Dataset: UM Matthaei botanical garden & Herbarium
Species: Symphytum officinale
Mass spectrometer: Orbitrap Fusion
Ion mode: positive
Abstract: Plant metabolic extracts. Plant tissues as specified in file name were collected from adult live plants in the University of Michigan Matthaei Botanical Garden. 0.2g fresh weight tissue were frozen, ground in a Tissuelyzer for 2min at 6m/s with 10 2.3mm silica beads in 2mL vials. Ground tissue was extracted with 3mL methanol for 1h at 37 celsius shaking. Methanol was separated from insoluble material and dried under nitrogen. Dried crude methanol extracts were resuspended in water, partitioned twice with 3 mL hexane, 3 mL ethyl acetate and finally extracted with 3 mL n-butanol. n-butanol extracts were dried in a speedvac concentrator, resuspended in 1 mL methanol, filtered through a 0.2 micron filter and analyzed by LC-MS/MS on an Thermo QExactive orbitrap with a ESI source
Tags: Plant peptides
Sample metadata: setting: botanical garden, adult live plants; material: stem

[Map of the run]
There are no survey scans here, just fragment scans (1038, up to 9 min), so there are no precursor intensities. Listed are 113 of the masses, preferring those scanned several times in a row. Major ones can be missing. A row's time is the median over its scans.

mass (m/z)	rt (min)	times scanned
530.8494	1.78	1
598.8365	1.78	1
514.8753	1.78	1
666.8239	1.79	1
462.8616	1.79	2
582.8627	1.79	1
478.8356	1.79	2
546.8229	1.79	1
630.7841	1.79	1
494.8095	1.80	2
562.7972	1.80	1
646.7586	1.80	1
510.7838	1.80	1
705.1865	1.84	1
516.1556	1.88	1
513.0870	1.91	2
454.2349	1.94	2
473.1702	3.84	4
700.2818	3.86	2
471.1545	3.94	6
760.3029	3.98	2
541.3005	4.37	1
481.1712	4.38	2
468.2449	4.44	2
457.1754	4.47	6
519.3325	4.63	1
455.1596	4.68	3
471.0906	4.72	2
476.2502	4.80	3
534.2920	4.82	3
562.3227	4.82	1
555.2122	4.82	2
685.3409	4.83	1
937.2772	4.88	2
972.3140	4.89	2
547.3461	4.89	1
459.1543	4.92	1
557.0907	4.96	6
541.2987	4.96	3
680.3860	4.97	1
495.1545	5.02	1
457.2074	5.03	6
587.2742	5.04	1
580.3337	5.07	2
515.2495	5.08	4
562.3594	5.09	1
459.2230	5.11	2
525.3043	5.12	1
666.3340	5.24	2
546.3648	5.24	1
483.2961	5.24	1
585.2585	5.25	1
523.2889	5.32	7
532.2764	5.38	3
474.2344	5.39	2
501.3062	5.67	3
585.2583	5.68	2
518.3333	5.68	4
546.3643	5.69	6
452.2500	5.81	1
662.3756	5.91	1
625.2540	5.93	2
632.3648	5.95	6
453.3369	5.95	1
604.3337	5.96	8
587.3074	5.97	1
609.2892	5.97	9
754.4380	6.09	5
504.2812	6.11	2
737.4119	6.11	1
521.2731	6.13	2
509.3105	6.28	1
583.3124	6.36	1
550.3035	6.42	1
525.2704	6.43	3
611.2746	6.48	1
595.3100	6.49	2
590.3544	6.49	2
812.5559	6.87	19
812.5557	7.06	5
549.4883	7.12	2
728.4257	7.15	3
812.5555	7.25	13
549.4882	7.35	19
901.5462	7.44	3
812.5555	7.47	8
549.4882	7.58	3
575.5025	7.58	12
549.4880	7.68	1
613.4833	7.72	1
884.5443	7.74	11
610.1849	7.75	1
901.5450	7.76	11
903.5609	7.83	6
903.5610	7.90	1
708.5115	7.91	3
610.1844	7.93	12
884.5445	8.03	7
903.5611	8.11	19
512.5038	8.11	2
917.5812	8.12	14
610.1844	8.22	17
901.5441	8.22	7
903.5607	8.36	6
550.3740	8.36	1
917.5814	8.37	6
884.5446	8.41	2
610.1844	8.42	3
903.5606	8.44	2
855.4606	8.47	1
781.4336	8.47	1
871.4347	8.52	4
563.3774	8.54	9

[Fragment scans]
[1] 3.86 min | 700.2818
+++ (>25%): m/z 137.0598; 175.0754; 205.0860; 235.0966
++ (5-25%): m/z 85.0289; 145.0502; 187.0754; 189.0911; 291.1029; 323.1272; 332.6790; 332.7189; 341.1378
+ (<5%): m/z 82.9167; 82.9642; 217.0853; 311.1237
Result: Pinoresinol diglucoside, C32H42O16, [M+NH4]+, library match (level 2). SMILES O(C)c1cc(C2OCC3C(c4ccc(OC5OC(CO)C(O)C(O)C5O)c(OC)c4)OCC23)ccc1OC1OC(CO)C(O)C(O)C1O Stereochemistry is not determined.
Annotated peaks: 341.1378 C20H21O5+; 323.1272 C20H19O4+; 291.1029 C19H15O3+; 235.0966 C13H15O4+; 217.0853 C13H13O3+; 205.0860 C12H13O3+; 189.0911 C12H13O2+; 187.0754 C12H11O2+; 175.0754 C11H11O2+; 137.0598 C8H9O2+; 85.0289 C4H5O2+

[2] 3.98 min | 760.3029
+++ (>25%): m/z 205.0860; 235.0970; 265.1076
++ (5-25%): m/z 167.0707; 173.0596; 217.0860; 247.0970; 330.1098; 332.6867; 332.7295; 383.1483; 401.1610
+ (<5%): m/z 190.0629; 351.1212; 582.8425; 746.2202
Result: Level 2: Eleutheroside E | C34H46O18 | [M+NH4]+ | COc1cc(C2OCC3C(c4cc(OC)c(OC5OC(CO)C(O)C(O)C5O)c(OC)c4)OCC23)cc(OC)c1OC1OC(CO)C(O)C(O)C1O A positional isomer or stereoisomer could give the same spectrum. (Lignans, neolignans and related compounds > Lignan glycosides).
Annotated peaks: 401.1610 C22H25O7+; 383.1483 C22H23O6+; 265.1076 C14H17O5+; 247.0970 C14H15O4+; 235.0970 C13H15O4+; 217.0860 C13H13O3+; 205.0860 C12H13O3+; 173.0596 C11H9O2+; 167.0707 C9H11O3+

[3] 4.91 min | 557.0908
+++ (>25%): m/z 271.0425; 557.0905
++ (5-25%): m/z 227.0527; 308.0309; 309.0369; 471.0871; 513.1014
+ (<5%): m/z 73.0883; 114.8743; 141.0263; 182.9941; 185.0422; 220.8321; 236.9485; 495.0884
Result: Ion C24H22NaO14+, likely [M+Na]+ of C24H22O14; structure open. (p = 0.98).
Structure candidates for C24H22O14 [M+Na]+, most likely first: UNII-Y21Y84KXUM, O=C(O)CC(=O)OCC1OC(Oc2c(-c3ccc(O)cc3)oc3cc(O)cc(O)c3c2=O)C(O)C(O)C1O 49%; O=C(O)CC(=O)OC1C(O)C(CO)OC(Oc2c(-c3ccc(O)cc3)oc3cc(O)cc(O)c3c2=O)C1O 13%; O=C(O)CC(=O)OC1C(CO)OC(Oc2c(-c3ccc(O)cc3)oc3cc(O)cc(O)c3c2=O)C(O)C1O 11%; none of these 27%
Annotated peaks: 557.0905 C24H22NaO14+ (precursor); 513.1014 C23H22NaO12+; 495.0884 C23H20NaO11+; 309.0369 C15H10NaO6+; 271.0425 C9H12NaO8+; 227.0527 C8H12NaO6+; 185.0422 C6H10NaO5+

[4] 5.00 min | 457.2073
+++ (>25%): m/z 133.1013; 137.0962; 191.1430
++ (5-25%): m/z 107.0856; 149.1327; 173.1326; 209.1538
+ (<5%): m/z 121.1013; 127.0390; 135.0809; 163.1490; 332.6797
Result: Ion C22H33O10+, likely [M+H]+ of C22H32O10; structure open. (p = 0.98). Class: Fatty Acyls.
Structure candidates for C22H32O10 [M+H]+, most likely first: CC1=CC(=O)CC(C)(C)C1C=CC(C)OC1OC(COC(=O)CC(=O)O)C(O)C(O)C1O (in silico) 19%; none of these 81%
Annotated peaks: 209.1538 C13H21O2+; 191.1430 C13H19O+; 173.1326 C13H17+; 149.1327 C11H17+; 137.0962 C9H13O+; 135.0809 C9H11O+; 133.1013 C10H13+; 127.0390 C6H7O3+; 121.1013 C9H13+; 107.0856 C8H11+

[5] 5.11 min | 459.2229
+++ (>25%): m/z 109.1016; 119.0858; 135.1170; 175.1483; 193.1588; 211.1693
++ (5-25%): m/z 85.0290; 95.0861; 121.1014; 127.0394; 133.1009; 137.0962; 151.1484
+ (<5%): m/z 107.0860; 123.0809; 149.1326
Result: [M+H]+ of C22H34O10; a weak lead is CC1=CC(=O)CC(C)(C)C1CCC(C)OC1OC(COC(=O)CC(=O)O)C(O)C(O)C1O or something close to it. (p = 0.70). Class: Fatty Acyls.
Annotated peaks: 211.1693 C13H23O2+; 193.1588 C13H21O+; 175.1483 C13H19+; 151.1484 C11H19+; 149.1326 C11H17+; 137.0962 C9H13O+; 135.1170 C10H15+; 133.1009 C10H13+; 127.0394 C6H7O3+; 123.0809 C8H11O+; 121.1014 C9H13+; 119.0858 C9H11+; 109.1016 C8H13+; 107.0860 C8H11+; 95.0861 C7H11+; 85.0290 C4H5O2+

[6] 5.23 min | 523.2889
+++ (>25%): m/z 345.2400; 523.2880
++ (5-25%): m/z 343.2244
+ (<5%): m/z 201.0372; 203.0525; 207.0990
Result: Ion C26H44NaO9+, likely [M+Na]+ of C26H44O9; structure open. (p = 0.99).
Annotated peaks: 523.2880 C26H44NaO9+ (precursor); 345.2400 C20H34NaO3+; 343.2244 C20H32NaO3+; 207.0990 C10H16NaO3+; 203.0525 C6H12NaO6+; 201.0372 C6H10NaO6+

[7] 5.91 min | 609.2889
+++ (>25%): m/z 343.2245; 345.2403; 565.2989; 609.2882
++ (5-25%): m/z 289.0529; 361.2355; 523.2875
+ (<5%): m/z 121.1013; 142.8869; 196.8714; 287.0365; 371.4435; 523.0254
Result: Ion C29H46NaO12+, likely [M+Na]+ of C29H46O12; structure open. (p = 0.88).
Annotated peaks: 609.2882 C29H46NaO12+ (precursor); 565.2989 C28H46NaO10+; 523.2875 C26H44NaO9+; 361.2355 C20H34NaO4+; 345.2403 C20H34NaO3+; 343.2245 C20H32NaO3+; 289.0529 C9H14NaO9+

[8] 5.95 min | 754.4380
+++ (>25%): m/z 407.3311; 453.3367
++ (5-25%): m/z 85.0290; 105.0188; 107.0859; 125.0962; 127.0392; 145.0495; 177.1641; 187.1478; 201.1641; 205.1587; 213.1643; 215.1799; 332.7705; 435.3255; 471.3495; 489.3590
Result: Ion C39H64NO13+, likely [M+NH4]+ of C39H60O13; structure open. (p = 0.99).
Annotated peaks: 489.3590 C30H49O5+; 471.3495 C30H47O4+; 453.3367 C30H45O3+; 435.3255 C30H43O2+; 407.3311 C29H43O+; 215.1799 C16H23+; 213.1643 C16H21+; 205.1587 C14H21O+; 201.1641 C15H21+; 187.1478 C14H19+; 177.1641 C13H21+; 145.0495 C6H9O4+; 127.0392 C6H7O3+; 125.0962 C8H13O+; 107.0859 C8H11+; 105.0188 C3H5O4+; 85.0290 C4H5O2+

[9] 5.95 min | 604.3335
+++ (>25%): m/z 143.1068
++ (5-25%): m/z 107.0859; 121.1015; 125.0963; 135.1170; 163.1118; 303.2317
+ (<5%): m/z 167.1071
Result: Comes out with scan 7, and together they fit one molecule, C29H46O12, as [M+Na]+ there and [M+NH4]+ here. So this ion is probably C29H50NO12+.
Annotated peaks: 303.2317 C20H31O2+; 167.1071 C10H15O2+; 163.1118 C11H15O+; 143.1068 C8H15O2+; 135.1170 C10H15+; 125.0963 C8H13O+; 121.1015 C9H13+; 107.0859 C8H11+

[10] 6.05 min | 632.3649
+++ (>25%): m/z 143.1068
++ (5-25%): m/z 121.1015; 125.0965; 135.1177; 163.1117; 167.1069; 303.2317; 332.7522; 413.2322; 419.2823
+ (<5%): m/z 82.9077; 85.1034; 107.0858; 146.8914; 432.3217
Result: Ion C31H54NO12+, likely [M+NH4]+ of C31H50O12; structure open. (p = 0.87). Class: Prenol lipids. This scan alone may not settle the call.
Annotated peaks: 303.2317 C20H31O2+; 167.1069 C10H15O2+; 163.1117 C11H15O+; 143.1068 C8H15O2+; 135.1177 C10H15+; 125.0965 C8H13O+; 121.1015 C9H13+; 107.0858 C8H11+

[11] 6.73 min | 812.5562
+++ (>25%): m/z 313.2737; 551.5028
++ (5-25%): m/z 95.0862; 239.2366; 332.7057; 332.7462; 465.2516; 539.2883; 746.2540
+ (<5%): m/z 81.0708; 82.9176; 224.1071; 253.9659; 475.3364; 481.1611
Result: Lipid: SQDG 16:0_16:0 (C41H78O12S, [M+NH4]+).
Annotated peaks: 551.5028 C35H67O4+; 539.2883 C25H47O10S+; 465.2516 C22H41O8S+; 313.2737 C19H37O3+; 239.2366 C16H31O+; 95.0862 C7H11+; 81.0708 C6H9+

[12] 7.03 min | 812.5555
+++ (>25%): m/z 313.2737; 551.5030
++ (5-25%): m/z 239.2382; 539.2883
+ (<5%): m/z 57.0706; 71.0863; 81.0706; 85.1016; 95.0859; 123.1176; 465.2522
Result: Level 3: SQDG 16:0_16:0 | C41H78O12S | [M+NH4]+.
Annotated peaks: 551.5030 C35H67O4+; 539.2883 C25H47O10S+; 313.2737 C19H37O3+; 239.2382 C16H31O+; 95.0859 C7H11+; 71.0863 C5H11+

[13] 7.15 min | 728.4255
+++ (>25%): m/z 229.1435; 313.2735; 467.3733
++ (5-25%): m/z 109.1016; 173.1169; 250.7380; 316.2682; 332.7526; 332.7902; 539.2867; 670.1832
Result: Tentatively the lipid SQDG 25:1;O (C34H62O13S, [M+NH4]+). (p = 0.81).
Annotated peaks: 539.2867 C25H47O10S+; 316.2682 C18H38NOS+; 313.2735 C19H37O3+; 229.1435 C12H21O4+; 173.1169 C9H17O3+; 109.1016 C8H13+

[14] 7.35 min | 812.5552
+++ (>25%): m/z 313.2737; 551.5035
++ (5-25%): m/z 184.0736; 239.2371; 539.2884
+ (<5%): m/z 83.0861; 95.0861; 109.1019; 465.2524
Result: sulfoquinovosyldiacylglycerol; SQDG 16:0_16:0; C41H78O12S; [M+NH4]+.
Annotated peaks: 551.5035 C35H67O4+; 539.2884 C25H47O10S+; 313.2737 C19H37O3+; 239.2371 C16H31O+; 95.0861 C7H11+

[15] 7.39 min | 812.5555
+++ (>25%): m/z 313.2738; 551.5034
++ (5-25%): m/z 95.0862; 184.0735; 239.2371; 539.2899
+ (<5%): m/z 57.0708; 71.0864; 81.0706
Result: SQDG 16:0_16:0, C41H78O12S, [M+NH4]+; sulfoquinovosyldiacylglycerol by its class-specific fragments.
Annotated peaks: 551.5034 C35H67O4+; 539.2899 C25H47O10S+; 313.2738 C19H37O3+; 239.2371 C16H31O+; 95.0862 C7H11+

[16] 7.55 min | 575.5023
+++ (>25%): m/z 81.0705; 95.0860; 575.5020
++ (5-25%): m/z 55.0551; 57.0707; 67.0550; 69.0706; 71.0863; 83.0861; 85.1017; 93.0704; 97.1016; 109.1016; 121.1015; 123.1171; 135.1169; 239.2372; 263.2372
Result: Ion C37H67O4+, likely [M+H-H2O]+ of C37H68O5; structure open. (p = 0.95). Class: Glycerolipids.
Annotated peaks: 575.5020 C37H67O4+ (precursor); 263.2372 C18H31O+; 239.2372 C16H31O+; 135.1169 C10H15+; 123.1171 C9H15+; 121.1015 C9H13+; 109.1016 C8H13+; 97.1016 C7H13+; 95.0860 C7H11+; 93.0704 C7H9+; 85.1017 C6H13+; 83.0861 C6H11+; 81.0705 C6H9+; 71.0863 C5H11+; 69.0706 C5H9+; 67.0550 C5H7+; 57.0707 C4H9+; 55.0551 C4H7+

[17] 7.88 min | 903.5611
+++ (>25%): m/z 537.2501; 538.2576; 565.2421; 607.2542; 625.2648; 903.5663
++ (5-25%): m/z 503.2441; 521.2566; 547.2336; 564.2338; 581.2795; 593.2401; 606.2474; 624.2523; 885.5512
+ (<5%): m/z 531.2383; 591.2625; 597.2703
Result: [M+H]+ of C55H74N4O7; a weak lead is C=Cc1c(C)c2cc3nc(c4c5nc(cc6[nH]c(cc1[nH]2)c(C)c6CC)C(C)=C5C(=O)OC4(O)C(=O)OC)C(CCC(=O)OCC=C(C)CCCC(C)CCCC(C)CCCC(C)C)C3C or something close to it. (p = 0.62).
Annotated peaks: 903.5663 C55H75N4O7+ (precursor); 885.5512 C55H73N4O6+; 625.2648 C35H37N4O7+; 607.2542 C35H35N4O6+; 606.2474 C37H36NO7+; 597.2703 C34H37N4O6+; 593.2401 C34H33N4O6+; 591.2625 C35H35N4O5+; 581.2795 C36H39NO6+•; 565.2421 C33H33N4O5+; 547.2336 C33H31N4O4+; 537.2501 C32H33N4O4+

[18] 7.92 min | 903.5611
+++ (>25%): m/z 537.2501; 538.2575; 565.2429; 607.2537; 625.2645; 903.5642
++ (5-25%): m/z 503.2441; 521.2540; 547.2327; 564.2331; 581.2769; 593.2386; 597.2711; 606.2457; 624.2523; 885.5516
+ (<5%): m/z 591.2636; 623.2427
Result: [M+H]+ of C55H74N4O7; a weak lead is C=Cc1c(C)c2cc3nc(c4c5nc(cc6[nH]c(cc1[nH]2)c(C)c6CC)C(C)=C5C(=O)OC4(O)C(=O)OC)C(CCC(=O)OCC=C(C)CCCC(C)CCCC(C)CCCC(C)C)C3C or something close to it. (p = 0.62). Class: Tetrapyrroles and derivatives.
Annotated peaks: 903.5642 C55H75N4O7+ (precursor); 885.5516 C55H73N4O6+; 625.2645 C35H37N4O7+; 607.2537 C35H35N4O6+; 597.2711 C34H37N4O6+; 593.2386 C34H33N4O6+; 581.2769 C34H37N4O5+; 565.2429 C33H33N4O5+; 547.2327 C33H31N4O4+; 537.2501 C32H33N4O4+

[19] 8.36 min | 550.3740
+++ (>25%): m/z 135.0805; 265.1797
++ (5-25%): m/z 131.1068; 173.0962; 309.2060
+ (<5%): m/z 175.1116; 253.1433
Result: [M+NH4]+ of C31H48O7; best candidate, uncertain: CCCCOCCOCC(O)COc1ccc(C(C)(C)c2ccc(OCC(O)COCCCC)cc2)cc1. (p = 0.65). Class: Benzene and substituted derivatives.
Structure candidates for C31H48O7 [M+NH4]+, most likely first: CCCCOCCOCC(O)COc1ccc(C(C)(C)c2ccc(OCC(O)COCCCC)cc2)cc1 65%; CC(C)COCCOCC(O)COc1ccc(C(C)(C)c2ccc(OCC(O)COCC(C)C)cc2)cc1 (in silico) 3%; none of these 32%
Annotated peaks: 309.2060 C18H29O4+; 265.1797 C16H25O3+; 173.0962 C12H13O+; 135.0805 C9H11O+; 131.1068 C7H15O2+

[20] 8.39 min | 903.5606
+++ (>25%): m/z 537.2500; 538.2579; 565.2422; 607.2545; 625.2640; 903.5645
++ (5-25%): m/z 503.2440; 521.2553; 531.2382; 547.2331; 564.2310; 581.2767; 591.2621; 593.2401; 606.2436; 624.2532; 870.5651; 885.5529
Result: [M+H]+ of C55H74N4O7; a weak lead is C=Cc1c(C)c2cc3nc(c4c5nc(cc6[nH]c(cc1[nH]2)c(C)c6CC)C(C)=C5C(=O)OC4(O)C(=O)OC)C(CCC(=O)OCC=C(C)CCCC(C)CCCC(C)CCCC(C)C)C3C or something close to it. (p = 0.61). Class: Tetrapyrroles and derivatives.
Annotated peaks: 903.5645 C55H75N4O7+ (precursor); 885.5529 C55H73N4O6+; 625.2640 C35H37N4O7+; 607.2545 C35H35N4O6+; 593.2401 C34H33N4O6+; 591.2621 C35H35N4O5+; 581.2767 C34H37N4O5+; 565.2422 C33H33N4O5+; 547.2331 C33H31N4O4+; 537.2500 C32H33N4O4+

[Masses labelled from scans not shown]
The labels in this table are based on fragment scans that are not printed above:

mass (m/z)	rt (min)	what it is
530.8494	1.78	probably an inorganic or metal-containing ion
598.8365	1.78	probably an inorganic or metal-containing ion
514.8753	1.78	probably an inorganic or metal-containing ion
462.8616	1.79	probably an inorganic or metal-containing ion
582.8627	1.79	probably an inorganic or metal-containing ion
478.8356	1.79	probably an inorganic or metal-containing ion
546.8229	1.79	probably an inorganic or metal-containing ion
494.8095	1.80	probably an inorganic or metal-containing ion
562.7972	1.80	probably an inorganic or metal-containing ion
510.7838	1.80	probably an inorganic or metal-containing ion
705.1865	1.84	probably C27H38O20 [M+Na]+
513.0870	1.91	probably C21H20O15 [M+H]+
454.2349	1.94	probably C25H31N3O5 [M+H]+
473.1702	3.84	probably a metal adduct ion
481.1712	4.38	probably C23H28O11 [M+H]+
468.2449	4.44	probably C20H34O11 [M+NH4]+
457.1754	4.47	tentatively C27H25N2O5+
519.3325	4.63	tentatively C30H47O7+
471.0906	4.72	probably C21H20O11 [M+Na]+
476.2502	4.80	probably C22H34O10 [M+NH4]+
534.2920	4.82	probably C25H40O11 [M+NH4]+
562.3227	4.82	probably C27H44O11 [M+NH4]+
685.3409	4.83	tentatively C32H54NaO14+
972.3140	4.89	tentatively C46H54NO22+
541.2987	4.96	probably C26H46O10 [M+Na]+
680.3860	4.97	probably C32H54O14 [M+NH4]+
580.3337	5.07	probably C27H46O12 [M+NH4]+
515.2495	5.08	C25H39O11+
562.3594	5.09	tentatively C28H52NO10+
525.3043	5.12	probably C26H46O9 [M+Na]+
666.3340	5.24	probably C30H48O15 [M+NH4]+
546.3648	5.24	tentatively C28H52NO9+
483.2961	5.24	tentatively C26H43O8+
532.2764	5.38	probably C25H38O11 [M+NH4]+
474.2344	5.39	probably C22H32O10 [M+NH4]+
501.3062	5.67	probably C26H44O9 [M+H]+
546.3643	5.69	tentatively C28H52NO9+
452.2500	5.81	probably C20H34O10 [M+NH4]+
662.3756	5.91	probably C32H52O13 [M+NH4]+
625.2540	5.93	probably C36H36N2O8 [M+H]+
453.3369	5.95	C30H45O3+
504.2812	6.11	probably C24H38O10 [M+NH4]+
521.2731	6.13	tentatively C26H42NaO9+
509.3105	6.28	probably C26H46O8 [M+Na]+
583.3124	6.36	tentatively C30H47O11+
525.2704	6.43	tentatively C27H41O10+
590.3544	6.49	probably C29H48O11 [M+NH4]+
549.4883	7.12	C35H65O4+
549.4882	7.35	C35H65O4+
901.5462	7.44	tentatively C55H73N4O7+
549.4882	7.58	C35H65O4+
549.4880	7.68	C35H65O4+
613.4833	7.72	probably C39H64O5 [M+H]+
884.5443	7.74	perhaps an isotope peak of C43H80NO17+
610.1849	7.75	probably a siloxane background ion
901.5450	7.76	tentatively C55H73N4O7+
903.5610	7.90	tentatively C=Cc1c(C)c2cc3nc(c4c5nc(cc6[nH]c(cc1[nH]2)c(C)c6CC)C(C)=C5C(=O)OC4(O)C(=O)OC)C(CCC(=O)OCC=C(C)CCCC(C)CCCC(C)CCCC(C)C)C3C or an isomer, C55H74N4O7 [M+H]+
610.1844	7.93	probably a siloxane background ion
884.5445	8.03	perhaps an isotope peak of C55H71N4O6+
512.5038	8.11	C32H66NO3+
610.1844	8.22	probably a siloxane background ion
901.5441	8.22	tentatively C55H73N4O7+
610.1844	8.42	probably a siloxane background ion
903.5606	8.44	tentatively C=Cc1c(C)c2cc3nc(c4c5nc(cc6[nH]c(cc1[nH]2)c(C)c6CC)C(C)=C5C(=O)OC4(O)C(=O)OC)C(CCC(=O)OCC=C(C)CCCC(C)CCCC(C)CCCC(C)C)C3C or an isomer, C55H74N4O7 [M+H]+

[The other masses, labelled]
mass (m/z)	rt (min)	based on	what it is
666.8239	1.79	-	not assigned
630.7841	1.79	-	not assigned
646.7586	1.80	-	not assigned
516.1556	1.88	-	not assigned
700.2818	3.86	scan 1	putatively Pinoresinol diglucoside or an isomer, C32H42O16 [M+NH4]+
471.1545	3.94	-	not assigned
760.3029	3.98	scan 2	putatively Eleutheroside E or an isomer, C34H46O18 [M+NH4]+
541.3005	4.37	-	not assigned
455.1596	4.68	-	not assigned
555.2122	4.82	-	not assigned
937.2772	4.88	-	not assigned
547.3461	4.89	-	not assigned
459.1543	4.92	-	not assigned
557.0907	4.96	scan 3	probably C24H22O14 [M+Na]+
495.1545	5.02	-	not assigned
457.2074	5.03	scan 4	probably C22H32O10 [M+H]+
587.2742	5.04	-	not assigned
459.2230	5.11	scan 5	tentatively CC1=CC(=O)CC(C)(C)C1CCC(C)OC1OC(COC(=O)CC(=O)O)C(O)C(O)C1O or an isomer, C22H34O10 [M+H]+
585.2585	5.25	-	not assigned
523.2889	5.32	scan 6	probably C26H44O9 [M+Na]+
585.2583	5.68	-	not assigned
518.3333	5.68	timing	probably [M+NH4]+ of the molecule that gives 501.3062 (C26H44O9)
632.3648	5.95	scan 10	probably C31H50O12 [M+NH4]+
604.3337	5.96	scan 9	probably C29H46O12 [M+NH4]+
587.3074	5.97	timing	probably [M+H]+ of the molecule that gives 604.3337 (C29H46O12)
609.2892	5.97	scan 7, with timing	probably [M+Na]+ of the molecule that gives 604.3337 (C29H46O12)
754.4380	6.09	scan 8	probably C39H60O13 [M+NH4]+
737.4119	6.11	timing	probably [M+H]+ of the molecule that gives 754.4380 (C39H60O13)
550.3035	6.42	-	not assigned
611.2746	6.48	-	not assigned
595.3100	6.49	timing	probably [M+Na]+ of the molecule that gives 590.3544 (C29H48O11)
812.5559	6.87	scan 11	SQDG 16:0_16:0, C41H78O12S [M+NH4]+
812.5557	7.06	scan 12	SQDG 16:0_16:0, C41H78O12S [M+NH4]+
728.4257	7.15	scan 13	tentatively SQDG 25:1;O, C34H62O13S [M+NH4]+
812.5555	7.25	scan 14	SQDG 16:0_16:0, C41H78O12S [M+NH4]+
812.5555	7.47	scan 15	SQDG 16:0_16:0, C41H78O12S [M+NH4]+
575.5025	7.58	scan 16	probably C37H68O5 [M+H-H2O]+
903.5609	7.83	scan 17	tentatively C=Cc1c(C)c2cc3nc(c4c5nc(cc6[nH]c(cc1[nH]2)c(C)c6CC)C(C)=C5C(=O)OC4(O)C(=O)OC)C(CCC(=O)OCC=C(C)CCCC(C)CCCC(C)CCCC(C)C)C3C or an isomer, C55H74N4O7 [M+H]+
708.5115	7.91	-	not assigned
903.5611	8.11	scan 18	tentatively C=Cc1c(C)c2cc3nc(c4c5nc(cc6[nH]c(cc1[nH]2)c(C)c6CC)C(C)=C5C(=O)OC4(O)C(=O)OC)C(CCC(=O)OCC=C(C)CCCC(C)CCCC(C)CCCC(C)C)C3C or an isomer, C55H74N4O7 [M+H]+
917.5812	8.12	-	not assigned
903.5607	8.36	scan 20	tentatively C=Cc1c(C)c2cc3nc(c4c5nc(cc6[nH]c(cc1[nH]2)c(C)c6CC)C(C)=C5C(=O)OC4(O)C(=O)OC)C(CCC(=O)OCC=C(C)CCCC(C)CCCC(C)CCCC(C)C)C3C or an isomer, C55H74N4O7 [M+H]+
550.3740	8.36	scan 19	tentatively CCCCOCCOCC(O)COc1ccc(C(C)(C)c2ccc(OCC(O)COCCCC)cc2)cc1, C31H48O7 [M+NH4]+, usually a lab contaminant
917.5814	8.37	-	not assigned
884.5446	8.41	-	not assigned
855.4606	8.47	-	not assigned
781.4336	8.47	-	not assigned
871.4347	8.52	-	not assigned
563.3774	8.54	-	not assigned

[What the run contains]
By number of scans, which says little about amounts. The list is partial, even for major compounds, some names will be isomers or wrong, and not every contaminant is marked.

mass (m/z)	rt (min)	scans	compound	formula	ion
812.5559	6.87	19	SQDG 16:0_16:0	C41H78O12S	[M+NH4]+
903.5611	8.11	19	tentatively C=Cc1c(C)c2cc3nc(c4c5nc(cc6[nH]c(cc1[nH]2)c(C)c6CC)C(C)=C5C(=O)OC4(O)C(=O)OC)C(CCC(=O)OCC=C(C)CCCC(C)CCCC(C)CCCC(C)C)C3C or an isomer	C55H74N4O7	[M+H]+
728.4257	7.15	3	tentatively SQDG 25:1;O	C34H62O13S	[M+NH4]+
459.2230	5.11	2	tentatively CC1=CC(=O)CC(C)(C)C1CCC(C)OC1OC(COC(=O)CC(=O)O)C(O)C(O)C1O or an isomer	C22H34O10	[M+H]+
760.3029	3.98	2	putatively Eleutheroside E or an isomer	C34H46O18	[M+NH4]+
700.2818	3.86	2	putatively Pinoresinol diglucoside or an isomer	C32H42O16	[M+NH4]+
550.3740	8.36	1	tentatively CCCCOCCOCC(O)COc1ccc(C(C)(C)c2ccc(OCC(O)COCCCC)cc2)cc1, usually a lab contaminant	C31H48O7	[M+NH4]+